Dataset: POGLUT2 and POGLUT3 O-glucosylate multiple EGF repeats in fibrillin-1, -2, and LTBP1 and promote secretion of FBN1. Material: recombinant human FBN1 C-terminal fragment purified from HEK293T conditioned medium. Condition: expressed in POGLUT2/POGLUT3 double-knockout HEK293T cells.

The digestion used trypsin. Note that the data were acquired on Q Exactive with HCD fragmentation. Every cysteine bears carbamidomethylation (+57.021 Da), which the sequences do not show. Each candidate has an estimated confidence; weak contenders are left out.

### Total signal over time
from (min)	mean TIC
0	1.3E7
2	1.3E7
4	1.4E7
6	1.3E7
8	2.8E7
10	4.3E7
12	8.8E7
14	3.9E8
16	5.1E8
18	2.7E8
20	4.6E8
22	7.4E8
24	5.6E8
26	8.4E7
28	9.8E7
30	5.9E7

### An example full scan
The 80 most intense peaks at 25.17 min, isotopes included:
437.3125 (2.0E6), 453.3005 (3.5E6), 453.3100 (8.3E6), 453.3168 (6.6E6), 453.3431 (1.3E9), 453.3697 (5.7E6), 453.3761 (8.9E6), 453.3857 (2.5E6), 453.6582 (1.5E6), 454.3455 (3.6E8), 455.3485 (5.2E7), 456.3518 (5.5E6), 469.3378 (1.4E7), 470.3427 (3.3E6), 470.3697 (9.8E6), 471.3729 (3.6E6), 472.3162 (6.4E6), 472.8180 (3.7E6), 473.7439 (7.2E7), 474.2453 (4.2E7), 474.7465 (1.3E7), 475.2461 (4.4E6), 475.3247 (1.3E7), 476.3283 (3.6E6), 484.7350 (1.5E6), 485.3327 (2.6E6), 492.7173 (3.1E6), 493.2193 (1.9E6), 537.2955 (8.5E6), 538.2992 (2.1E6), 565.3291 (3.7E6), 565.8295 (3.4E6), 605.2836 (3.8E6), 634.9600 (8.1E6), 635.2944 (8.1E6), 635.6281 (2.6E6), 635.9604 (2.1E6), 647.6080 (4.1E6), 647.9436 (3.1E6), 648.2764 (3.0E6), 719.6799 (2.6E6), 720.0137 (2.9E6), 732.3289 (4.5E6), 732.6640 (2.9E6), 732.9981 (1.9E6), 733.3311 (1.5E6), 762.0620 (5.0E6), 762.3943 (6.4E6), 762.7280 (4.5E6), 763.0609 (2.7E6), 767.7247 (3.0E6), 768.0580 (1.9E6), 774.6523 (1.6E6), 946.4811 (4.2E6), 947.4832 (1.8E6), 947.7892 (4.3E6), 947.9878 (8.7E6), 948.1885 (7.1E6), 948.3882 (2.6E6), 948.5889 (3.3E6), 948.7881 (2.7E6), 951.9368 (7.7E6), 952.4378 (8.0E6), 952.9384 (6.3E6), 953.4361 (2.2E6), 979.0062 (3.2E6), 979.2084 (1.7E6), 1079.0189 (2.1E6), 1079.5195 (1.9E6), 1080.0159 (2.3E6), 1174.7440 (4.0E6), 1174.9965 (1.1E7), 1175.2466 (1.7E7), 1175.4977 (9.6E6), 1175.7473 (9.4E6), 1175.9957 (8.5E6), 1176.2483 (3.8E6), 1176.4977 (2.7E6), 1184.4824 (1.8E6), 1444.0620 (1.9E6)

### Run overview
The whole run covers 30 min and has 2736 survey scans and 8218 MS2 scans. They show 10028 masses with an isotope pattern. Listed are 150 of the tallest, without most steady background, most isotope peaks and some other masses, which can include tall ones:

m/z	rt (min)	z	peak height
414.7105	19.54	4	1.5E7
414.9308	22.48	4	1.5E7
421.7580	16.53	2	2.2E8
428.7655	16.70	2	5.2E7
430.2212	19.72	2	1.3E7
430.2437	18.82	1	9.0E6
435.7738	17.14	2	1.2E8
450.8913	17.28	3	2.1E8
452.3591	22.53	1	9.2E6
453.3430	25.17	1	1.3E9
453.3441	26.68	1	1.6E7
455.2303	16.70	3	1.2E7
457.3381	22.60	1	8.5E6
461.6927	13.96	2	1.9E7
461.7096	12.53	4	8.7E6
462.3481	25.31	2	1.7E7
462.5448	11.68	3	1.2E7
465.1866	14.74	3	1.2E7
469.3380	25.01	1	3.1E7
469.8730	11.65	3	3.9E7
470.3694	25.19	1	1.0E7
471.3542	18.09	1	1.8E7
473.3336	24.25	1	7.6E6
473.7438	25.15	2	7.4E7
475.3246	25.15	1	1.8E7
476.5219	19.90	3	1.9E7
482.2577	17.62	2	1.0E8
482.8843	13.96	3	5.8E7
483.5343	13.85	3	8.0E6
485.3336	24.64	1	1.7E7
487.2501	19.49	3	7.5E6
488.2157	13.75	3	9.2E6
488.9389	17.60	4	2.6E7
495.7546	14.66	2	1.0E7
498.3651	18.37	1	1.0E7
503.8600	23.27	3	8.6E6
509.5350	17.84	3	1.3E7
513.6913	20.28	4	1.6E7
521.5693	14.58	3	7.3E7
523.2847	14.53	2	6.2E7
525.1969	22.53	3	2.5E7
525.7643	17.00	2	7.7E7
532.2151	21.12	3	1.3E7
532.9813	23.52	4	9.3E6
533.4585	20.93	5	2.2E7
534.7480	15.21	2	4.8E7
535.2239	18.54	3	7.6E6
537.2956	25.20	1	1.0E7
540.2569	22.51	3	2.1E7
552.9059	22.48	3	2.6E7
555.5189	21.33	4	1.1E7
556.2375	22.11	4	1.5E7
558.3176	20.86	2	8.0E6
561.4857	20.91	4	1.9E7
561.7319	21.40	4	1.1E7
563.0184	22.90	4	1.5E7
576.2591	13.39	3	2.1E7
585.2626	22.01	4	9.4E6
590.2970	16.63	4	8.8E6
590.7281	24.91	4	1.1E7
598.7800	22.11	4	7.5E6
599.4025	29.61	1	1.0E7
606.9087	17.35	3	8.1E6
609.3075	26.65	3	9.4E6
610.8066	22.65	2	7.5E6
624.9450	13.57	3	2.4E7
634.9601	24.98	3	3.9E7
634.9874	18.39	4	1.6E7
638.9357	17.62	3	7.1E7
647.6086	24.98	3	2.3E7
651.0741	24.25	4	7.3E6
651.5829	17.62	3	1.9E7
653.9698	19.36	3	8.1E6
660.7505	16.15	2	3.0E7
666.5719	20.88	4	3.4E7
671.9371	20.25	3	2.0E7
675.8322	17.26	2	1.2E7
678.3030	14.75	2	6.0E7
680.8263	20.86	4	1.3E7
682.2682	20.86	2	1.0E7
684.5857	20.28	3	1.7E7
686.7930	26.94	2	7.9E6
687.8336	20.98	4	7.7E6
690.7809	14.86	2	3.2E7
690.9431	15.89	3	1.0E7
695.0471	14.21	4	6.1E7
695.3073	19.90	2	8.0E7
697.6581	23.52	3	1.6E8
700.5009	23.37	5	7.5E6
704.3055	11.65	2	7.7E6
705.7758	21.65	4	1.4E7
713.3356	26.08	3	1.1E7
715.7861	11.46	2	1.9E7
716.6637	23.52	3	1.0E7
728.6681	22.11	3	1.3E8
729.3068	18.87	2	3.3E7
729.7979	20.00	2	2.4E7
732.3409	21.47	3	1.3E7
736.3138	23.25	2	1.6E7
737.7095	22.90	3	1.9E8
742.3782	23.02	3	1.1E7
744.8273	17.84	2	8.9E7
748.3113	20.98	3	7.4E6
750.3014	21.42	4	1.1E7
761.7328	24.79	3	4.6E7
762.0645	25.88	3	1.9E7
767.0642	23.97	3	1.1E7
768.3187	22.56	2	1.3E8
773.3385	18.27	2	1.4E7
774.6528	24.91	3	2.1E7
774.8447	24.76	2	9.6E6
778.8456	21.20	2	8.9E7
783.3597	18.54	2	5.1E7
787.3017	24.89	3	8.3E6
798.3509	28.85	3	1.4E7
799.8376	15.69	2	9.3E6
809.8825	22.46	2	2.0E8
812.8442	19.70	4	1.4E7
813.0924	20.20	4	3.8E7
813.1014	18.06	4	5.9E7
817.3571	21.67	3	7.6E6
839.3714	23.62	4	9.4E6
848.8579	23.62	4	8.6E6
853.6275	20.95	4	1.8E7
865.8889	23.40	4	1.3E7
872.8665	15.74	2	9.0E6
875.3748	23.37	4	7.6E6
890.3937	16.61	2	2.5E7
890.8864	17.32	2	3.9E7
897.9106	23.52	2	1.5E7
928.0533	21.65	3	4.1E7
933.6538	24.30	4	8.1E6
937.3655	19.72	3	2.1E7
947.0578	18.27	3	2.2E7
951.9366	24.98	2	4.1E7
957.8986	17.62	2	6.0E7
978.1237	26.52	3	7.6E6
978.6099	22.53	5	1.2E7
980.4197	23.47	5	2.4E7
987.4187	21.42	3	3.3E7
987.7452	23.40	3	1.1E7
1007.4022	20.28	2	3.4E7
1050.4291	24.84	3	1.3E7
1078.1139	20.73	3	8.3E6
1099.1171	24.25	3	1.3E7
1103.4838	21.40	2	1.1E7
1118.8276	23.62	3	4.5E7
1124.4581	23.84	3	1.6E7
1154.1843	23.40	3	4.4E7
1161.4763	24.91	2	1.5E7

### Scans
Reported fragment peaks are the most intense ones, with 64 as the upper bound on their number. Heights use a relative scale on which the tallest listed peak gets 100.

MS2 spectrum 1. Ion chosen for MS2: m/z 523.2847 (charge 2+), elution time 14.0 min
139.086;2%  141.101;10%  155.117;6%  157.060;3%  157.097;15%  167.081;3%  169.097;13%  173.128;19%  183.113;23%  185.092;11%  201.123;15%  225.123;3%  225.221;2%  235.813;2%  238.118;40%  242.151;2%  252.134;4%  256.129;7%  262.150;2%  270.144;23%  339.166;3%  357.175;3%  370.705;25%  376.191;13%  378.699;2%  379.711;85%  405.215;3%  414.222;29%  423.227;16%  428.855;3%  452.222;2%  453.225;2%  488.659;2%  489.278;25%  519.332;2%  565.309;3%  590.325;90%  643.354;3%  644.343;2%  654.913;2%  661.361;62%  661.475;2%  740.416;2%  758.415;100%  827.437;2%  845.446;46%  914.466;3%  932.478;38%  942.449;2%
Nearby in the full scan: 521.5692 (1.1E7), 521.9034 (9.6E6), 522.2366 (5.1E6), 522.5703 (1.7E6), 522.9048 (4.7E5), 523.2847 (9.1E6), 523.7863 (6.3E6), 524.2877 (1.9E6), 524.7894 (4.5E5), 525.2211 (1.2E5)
Leading candidate: LSSPATLNSR [confident, 99%]
Assigned peaks:
141.101,int. PA-CO
157.097,int. SP-CO
167.081,int. SP-H2O
169.097,int. PA
173.128,a2
183.113,b2-H2O
185.092,int. SP
201.123,b2
238.118,int. SPA-H2O
256.129,int. SPA
262.150,y2
270.144,b3-H2O
357.175,int. SPAT
370.705,y7-H2O++
376.191,y3
379.711,y7++
414.222,y8-H2O++
423.227,y8++
489.278,y4
590.325,y5
643.354,y6-H2O
661.361,y6
758.415,y7
827.437,y8-H2O
845.446,y8
914.466,y9-H2O
932.478,y9

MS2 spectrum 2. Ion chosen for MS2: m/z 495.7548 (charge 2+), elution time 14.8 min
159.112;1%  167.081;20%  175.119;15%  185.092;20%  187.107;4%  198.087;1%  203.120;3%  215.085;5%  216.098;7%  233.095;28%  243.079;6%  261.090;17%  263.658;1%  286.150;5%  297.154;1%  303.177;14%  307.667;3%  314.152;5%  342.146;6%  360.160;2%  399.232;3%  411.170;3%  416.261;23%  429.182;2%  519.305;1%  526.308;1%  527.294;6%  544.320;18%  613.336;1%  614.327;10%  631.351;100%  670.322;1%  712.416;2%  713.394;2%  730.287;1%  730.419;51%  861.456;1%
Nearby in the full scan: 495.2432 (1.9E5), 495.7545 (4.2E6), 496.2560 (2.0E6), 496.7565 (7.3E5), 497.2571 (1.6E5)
Leading candidate: EMVSQLQR [confident, 99%]
Assigned peaks:
159.112,int. VS-CO
175.119,y1
187.107,int. VS
198.087,int. SQ-H2O
216.098,int. SQ
233.095,a2
243.079,b2-H2O
261.090,b2
286.150,y2-NH3
303.177,y2
307.667,y5-NH3++
342.146,b3-H2O
360.160,b3
399.232,y3-NH3
416.261,y3
429.182,b4-H2O
526.308,y4-H2O
527.294,y4-NH3
544.320,y4
613.336,y5-H2O
614.327,y5-NH3
631.351,y5
670.322,b6-H2O
713.394,y6-NH3
730.419,y6
861.456,y7

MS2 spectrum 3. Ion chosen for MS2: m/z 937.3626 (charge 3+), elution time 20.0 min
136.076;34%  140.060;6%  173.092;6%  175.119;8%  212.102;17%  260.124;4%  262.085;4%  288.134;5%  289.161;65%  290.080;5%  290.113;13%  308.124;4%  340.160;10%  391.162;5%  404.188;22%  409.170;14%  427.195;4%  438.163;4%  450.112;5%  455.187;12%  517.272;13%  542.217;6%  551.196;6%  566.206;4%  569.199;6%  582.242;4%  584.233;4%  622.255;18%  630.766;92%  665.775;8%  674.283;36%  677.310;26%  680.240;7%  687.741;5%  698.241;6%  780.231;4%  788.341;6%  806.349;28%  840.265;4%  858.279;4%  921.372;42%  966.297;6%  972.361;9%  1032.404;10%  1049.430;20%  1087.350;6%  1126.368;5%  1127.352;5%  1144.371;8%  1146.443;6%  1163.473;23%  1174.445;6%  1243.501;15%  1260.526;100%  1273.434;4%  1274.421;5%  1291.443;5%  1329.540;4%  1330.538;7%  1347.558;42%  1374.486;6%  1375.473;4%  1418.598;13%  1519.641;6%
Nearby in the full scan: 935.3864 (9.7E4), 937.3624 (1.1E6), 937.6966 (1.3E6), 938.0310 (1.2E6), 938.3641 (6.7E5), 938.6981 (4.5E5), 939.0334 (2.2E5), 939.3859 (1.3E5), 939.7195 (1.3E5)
Leading candidate: GSYTCECNDGFTASPNQDECLDNR [confident, 99%]
Assigned peaks:
136.076,Imm-Y
173.092,int. TA
175.119,y1
212.102,int. PN
260.124,int. TAS
262.085,int. TC
289.161,y2
290.080,int. CE
290.113,b3-H2O
308.124,b3
340.160,int. PNQ
391.162,b4-H2O
404.188,y3
409.170,b4
427.195,int. SPNQ
450.112,int. CEC
455.187,int. PNQD
517.272,y4
551.196,b5-H2O
569.199,b5
582.242,y9++
584.233,int. PNQDE
622.255,y10-NH3++
630.766,y10++
665.775,y11-NH3++
674.283,y11++
677.310,y5
680.240,b6-H2O
698.241,b6
788.341,y6-H2O
806.349,y6
840.265,b7-H2O
858.279,b7
921.372,y7
1032.404,y8-NH3
1049.430,y8
1087.350,b9
1144.371,b10
1146.443,y9-NH3
1163.473,y9
1243.501,y10-NH3
1260.526,y10
1273.434,b11-H2O
1291.443,b11
1329.540,y11-H2O
1330.538,y11-NH3
1347.558,y11
1418.598,y12
1519.641,y13

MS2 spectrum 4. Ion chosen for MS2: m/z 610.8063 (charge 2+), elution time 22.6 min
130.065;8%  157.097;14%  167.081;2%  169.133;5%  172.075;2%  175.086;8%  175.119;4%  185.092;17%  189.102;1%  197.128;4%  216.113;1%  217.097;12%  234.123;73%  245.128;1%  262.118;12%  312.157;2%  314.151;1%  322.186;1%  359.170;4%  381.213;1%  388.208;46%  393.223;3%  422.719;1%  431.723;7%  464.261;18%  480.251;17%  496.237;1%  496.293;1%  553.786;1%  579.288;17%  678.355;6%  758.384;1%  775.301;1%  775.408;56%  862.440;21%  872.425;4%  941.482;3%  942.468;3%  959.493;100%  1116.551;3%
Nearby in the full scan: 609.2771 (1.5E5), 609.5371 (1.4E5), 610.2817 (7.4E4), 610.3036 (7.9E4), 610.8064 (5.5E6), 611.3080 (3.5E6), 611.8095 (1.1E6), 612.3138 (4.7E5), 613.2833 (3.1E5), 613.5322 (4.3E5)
Leading candidate: NFPSPVDAAFR [confident, 99%]
Assigned peaks:
157.097,int. PS-CO
167.081,int. PS-H2O
169.133,int. PV-CO
175.119,y1
185.092,int. PS
197.128,int. PV
234.123,a2
245.128,int. FP
262.118,b2
312.157,int. PVD
322.186,y2
359.170,b3
381.213,int. PSPV
388.208,y7++
393.223,y3
422.719,y8-H2O++
431.723,y8++
464.261,y4
480.251,y9++
496.237,int. PSPVD
553.786,y10++
579.288,y5
678.355,y6
758.384,y7-NH3
775.408,y7
862.440,y8
941.482,y9-H2O
942.468,y9-NH3
959.493,y9

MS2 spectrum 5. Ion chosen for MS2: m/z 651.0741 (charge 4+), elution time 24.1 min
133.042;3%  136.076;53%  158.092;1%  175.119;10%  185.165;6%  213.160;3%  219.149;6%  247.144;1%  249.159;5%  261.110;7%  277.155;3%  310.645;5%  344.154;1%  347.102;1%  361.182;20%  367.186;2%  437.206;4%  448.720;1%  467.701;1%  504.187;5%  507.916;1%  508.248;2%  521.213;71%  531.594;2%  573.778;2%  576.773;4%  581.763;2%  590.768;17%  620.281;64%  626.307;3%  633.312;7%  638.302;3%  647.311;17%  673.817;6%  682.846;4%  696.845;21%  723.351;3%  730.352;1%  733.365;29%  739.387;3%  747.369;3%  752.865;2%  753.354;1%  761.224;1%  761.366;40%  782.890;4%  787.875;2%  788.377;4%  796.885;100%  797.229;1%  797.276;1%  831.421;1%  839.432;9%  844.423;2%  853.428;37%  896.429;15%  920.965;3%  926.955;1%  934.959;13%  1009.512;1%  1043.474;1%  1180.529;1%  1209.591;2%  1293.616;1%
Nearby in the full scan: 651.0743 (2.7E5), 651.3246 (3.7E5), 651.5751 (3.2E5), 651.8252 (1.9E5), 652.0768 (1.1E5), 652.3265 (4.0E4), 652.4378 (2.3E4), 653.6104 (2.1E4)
Leading candidate: FVNQHLCGSHLVEALYLVCGER [confident, 99%]
Assigned peaks:
133.042,Imm-C(cam)
136.076,Imm-Y
158.092,y1-NH3
175.119,y1
185.165,int. LV-CO
213.160,int. LV
219.149,a2
247.144,b2
249.159,int. LY-CO
261.110,y4++
277.155,int. LY
310.645,y5++
347.102,int. CGE
367.186,y6++
448.720,y7++
504.187,y4-NH3
507.916,b13+++
508.248,b13+++ iso1
521.213,y4
531.594,b14+++
581.763,b10-H2O++
590.768,b10++
620.281,y5
626.307,b5
638.302,b11-H2O++
647.311,b11++
696.845,b12++
733.365,y6
739.387,b6
761.366,b13++
787.875,b14-H2O++
788.377,b14-NH3++
796.885,b14++
844.423,b15-H2O++
853.428,b15++
896.429,y7
934.959,b16++
1009.512,y8
1043.474,b9
1180.529,b10
1209.591,y10
1293.616,b11

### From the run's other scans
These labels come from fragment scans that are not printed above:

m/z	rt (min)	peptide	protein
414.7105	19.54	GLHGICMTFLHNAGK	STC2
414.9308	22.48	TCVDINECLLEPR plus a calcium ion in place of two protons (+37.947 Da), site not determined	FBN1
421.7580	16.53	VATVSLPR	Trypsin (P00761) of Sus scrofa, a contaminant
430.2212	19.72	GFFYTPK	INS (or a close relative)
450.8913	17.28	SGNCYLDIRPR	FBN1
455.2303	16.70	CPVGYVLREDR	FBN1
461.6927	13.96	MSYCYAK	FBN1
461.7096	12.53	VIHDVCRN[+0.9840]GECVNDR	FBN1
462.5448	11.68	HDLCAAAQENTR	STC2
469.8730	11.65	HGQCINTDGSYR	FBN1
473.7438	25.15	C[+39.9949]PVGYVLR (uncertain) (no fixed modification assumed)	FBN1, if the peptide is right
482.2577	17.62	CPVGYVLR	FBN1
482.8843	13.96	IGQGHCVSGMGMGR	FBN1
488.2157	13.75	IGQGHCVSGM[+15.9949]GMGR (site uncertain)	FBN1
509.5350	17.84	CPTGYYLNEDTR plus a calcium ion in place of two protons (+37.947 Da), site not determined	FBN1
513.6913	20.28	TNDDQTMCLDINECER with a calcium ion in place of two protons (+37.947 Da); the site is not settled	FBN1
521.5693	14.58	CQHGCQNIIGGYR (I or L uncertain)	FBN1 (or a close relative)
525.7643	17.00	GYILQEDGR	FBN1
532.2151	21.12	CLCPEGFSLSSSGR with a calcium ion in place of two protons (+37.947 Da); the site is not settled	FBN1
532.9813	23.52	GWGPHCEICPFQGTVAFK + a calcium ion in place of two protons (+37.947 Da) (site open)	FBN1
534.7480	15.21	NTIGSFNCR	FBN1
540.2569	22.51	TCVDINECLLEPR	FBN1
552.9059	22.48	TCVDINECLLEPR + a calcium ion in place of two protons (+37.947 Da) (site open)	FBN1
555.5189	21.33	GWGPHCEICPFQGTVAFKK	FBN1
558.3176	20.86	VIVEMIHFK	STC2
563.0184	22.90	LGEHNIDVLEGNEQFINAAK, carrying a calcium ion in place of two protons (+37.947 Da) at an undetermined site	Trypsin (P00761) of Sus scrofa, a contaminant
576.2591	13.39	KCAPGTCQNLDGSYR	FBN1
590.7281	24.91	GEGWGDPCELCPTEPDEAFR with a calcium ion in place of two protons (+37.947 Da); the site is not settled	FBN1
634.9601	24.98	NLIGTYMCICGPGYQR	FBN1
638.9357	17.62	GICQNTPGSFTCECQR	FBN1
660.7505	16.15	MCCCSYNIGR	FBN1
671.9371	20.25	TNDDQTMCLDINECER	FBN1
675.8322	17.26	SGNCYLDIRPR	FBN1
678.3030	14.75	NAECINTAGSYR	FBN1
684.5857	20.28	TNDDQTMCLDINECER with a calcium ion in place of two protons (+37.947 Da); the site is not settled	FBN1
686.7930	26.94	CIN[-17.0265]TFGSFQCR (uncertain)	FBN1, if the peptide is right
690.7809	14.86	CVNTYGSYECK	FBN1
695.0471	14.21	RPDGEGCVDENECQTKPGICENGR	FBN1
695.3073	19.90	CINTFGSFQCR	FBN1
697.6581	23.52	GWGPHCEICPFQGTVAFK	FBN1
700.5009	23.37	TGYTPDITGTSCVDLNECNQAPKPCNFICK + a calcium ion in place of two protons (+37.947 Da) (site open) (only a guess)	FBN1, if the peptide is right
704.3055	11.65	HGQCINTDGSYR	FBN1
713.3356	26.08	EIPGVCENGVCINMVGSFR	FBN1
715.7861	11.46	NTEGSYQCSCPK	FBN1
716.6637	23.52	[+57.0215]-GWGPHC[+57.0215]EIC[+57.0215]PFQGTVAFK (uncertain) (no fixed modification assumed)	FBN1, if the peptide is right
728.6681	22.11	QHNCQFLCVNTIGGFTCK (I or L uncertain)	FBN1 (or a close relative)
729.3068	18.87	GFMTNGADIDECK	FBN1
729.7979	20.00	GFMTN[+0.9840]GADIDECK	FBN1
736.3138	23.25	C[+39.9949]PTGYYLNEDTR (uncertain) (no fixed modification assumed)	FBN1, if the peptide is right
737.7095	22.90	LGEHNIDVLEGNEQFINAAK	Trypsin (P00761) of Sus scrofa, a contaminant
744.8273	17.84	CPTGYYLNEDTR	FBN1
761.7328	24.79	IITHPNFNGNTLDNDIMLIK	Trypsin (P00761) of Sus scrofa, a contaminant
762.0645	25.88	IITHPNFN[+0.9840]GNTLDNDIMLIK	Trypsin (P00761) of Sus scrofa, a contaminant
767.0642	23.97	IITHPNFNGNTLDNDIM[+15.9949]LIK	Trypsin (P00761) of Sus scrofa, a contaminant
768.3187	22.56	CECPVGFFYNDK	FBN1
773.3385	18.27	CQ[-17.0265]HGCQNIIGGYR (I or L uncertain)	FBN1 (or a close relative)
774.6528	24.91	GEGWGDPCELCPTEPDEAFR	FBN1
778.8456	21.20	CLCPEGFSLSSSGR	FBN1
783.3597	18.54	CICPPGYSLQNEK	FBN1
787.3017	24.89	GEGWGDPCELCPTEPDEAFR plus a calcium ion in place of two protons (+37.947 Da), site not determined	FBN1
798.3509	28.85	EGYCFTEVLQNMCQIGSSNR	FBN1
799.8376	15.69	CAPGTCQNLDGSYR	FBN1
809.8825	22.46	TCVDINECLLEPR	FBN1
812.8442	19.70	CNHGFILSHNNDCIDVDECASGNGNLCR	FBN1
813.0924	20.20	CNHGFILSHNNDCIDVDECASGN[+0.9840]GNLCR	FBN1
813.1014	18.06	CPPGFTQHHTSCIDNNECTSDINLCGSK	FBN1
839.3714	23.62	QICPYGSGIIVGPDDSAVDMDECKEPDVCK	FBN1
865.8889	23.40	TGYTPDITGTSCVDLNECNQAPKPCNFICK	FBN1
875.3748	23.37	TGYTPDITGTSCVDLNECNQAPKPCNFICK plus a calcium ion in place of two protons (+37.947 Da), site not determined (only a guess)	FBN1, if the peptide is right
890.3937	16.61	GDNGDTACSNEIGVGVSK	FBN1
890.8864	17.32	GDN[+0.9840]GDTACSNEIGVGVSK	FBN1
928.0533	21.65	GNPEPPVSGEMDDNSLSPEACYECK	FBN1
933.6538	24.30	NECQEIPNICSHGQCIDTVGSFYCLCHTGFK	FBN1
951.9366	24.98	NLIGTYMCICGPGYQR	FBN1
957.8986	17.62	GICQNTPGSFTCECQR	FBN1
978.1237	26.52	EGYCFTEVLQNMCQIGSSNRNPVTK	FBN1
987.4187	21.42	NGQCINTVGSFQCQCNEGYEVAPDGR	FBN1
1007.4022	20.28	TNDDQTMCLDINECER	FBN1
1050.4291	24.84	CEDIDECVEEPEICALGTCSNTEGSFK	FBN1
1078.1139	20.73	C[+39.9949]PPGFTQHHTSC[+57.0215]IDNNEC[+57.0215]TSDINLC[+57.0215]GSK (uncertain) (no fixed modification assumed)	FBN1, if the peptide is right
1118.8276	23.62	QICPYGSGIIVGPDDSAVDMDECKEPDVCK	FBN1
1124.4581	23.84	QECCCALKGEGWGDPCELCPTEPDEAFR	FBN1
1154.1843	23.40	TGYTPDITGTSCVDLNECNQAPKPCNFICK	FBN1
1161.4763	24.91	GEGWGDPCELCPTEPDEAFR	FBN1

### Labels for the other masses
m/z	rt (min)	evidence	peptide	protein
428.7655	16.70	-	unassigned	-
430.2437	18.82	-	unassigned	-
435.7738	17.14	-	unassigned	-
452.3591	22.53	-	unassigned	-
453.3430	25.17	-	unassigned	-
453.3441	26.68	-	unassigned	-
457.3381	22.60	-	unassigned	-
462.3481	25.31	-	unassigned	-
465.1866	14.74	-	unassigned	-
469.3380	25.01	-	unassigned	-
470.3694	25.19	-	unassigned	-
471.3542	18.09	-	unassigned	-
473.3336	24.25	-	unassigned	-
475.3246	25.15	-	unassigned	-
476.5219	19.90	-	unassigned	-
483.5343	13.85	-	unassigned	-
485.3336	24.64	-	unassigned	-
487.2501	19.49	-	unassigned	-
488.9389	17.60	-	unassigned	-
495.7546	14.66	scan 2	EMVSQLQR	STC2
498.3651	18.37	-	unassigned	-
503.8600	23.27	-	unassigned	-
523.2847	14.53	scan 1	LSSPATLNSR	Trypsin (P00761) of Sus scrofa, a contaminant
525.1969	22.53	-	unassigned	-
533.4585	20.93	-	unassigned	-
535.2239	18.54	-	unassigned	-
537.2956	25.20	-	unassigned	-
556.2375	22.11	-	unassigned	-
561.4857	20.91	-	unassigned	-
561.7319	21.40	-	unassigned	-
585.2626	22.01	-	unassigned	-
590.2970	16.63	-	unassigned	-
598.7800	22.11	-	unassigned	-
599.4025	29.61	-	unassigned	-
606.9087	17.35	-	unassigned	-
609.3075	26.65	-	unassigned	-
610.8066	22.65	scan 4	NFPSPVDAAFR	HPX
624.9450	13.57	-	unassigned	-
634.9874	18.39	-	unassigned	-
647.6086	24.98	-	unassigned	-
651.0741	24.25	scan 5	FVNQHLCGSHLVEALYLVCGER	INS (or a close relative)
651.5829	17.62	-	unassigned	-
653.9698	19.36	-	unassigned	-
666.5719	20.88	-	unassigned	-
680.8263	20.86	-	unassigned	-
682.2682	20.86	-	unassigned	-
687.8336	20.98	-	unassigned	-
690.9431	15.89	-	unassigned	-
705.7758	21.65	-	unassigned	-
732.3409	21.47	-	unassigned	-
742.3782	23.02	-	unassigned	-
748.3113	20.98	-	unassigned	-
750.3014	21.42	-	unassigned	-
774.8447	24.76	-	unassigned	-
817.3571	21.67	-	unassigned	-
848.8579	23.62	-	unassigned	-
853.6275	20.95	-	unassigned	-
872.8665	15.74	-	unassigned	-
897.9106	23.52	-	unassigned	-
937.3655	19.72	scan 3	GSYTCECNDGFTASPNQDECLDNR	FBN1
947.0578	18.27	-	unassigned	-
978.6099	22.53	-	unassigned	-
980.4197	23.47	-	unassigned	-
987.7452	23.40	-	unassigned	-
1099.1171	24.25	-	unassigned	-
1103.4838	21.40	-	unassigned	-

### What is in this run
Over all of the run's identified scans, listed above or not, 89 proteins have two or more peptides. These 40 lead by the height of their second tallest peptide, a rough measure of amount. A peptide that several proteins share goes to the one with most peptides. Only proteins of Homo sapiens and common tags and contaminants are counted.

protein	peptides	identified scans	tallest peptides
Trypsin (P00761, Sus scrofa), a common contaminant	11	114	2.2E8 2.1E8 6.2E7
Fibrillin-1 (FBN1, P35555)	95	1352	2.1E8 2.0E8 1.6E8
Stanniocalcin-2 (STC2, O76061)	10	105	1.5E7 1.2E7 1.0E7
Insulin (INS, P01308)	7	21	1.3E7 7.3E6 5.4E6
Hemopexin (HPX, P02790)	17	63	7.5E6 5.7E6 4.0E6
Alpha-S1-casein (CSN1S1, P02662, Bos taurus), a common contaminant	6	25	5.2E6 4.6E6 3.0E6
Heterogeneous nuclear ribonucleoprotein L (HNRNPL, P14866)	15	49	2.9E6 2.3E6 2.3E6
Large ribosomal subunit protein uL5 (RPL11, P62913)	4	10	2.6E6 2.2E6 4.1E5
Keratin, type II cytoskeletal 1 (KRT1, P04264), a common contaminant	7	19	2.3E6 2.1E6 1.4E6
Midkine (MDK, P21741)	7	27	4.3E6 1.9E6 1.5E6
Adipose-secreted signaling protein (ADISSP, Q9GZN8)	6	13	2.3E6 1.9E6 1.3E6
Alpha-S2-casein (CSN1S2, P02663, Bos taurus), a common contaminant	2	5	2.6E6 1.6E6
Small ribosomal subunit protein uS17 (RPS11, P62280)	6	13	1.7E6 1.4E6 1.1E6
Small ribosomal subunit protein uS3 (RPS3, P23396)	10	21	1.4E6 1.3E6 1.1E6
Legumain (LGMN, Q99538)	8	14	1.5E6 1.2E6 1.1E6
Small ribosomal subunit protein eS25 (RPS25, P62851)	4	8	1.4E6 1.2E6 4.7E5
Small ribosomal subunit protein uS5 (RPS2, P15880)	6	16	1.3E6 1.1E6 9.3E5
Zinc transporter ZIP10 (SLC39A10, Q9ULF5)	3	8	1.3E6 1.1E6 1.5E5
Large ribosomal subunit protein uL22 (RPL17, P18621)	5	11	1.1E6 1.0E6 9.7E5
Small ribosomal subunit protein uS9 (RPS16, P62249)	6	15	1.1E6 9.7E5 9.5E5
Large ribosomal subunit protein eL24 (RPL24, P83731)	4	8	1.1E6 9.2E5 5.5E5
Splicing factor, proline- and glutamine-rich (SFPQ, P23246)	3	6	9.0E5 8.8E5 3.6E5
Large ribosomal subunit protein uL18 (RPL5, P46777)	5	5	1.1E6 8.8E5 5.9E5
Large ribosomal subunit protein uL15 (RPL27A, P46776)	4	9	2.0E6 8.5E5 3.1E5
Large ribosomal subunit protein eL38 (RPL38, P63173)	3	5	1.7E6 8.5E5 3.2E5
Small ribosomal subunit protein uS4 (RPS9, P46781)	5	7	1.5E6 8.2E5 6.8E5
Progranulin (GRN, P28799)	12	23	1.4E6 8.1E5 5.0E5
Ubiquitin-ribosomal protein eS31 fusion protein (RPS27A, P62979)	2	3	1.5E6 8.1E5
Large ribosomal subunit protein uL14 (RPL23, P62829)	6	12	1.9E6 7.9E5 6.6E5
Large ribosomal subunit protein eL14 (RPL14, P50914)	4	8	9.0E5 7.8E5 5.3E5
Elongation factor 1-alpha 1 (EEF1A1, P68104) (or a close relative)	8	13	1.4E6 7.6E5 5.9E5
Small ribosomal subunit protein eS4, X isoform (RPS4X, P62701)	11	20	2.3E6 7.4E5 6.1E5
Small ribosomal subunit protein eS8 (RPS8, P62241)	7	9	9.5E5 7.4E5 6.3E5
Small ribosomal subunit protein eS1 (RPS3A, P61247)	2	3	7.9E5 6.7E5
Large ribosomal subunit protein eL13 (RPL13, P26373)	3	4	7.0E5 6.6E5 3.0E5
Large ribosomal subunit protein uL2 (RPL8, P62917)	5	10	8.5E5 6.3E5 6.2E5
Albumin (ALB, P02769, Bos taurus), a common contaminant	12	17	7.7E5 5.5E5 4.8E5
GTP-binding nuclear protein Ran (RAN, P62826)	6	11	6.7E5 5.5E5 5.3E5
Scaffold attachment factor B2 (SAFB2, Q14151)	6	7	1.8E6 5.4E5 4.5E5
Endoplasmic reticulum resident protein 44 (ERP44, Q9BS26)	9	15	6.3E5 5.2E5 5.0E5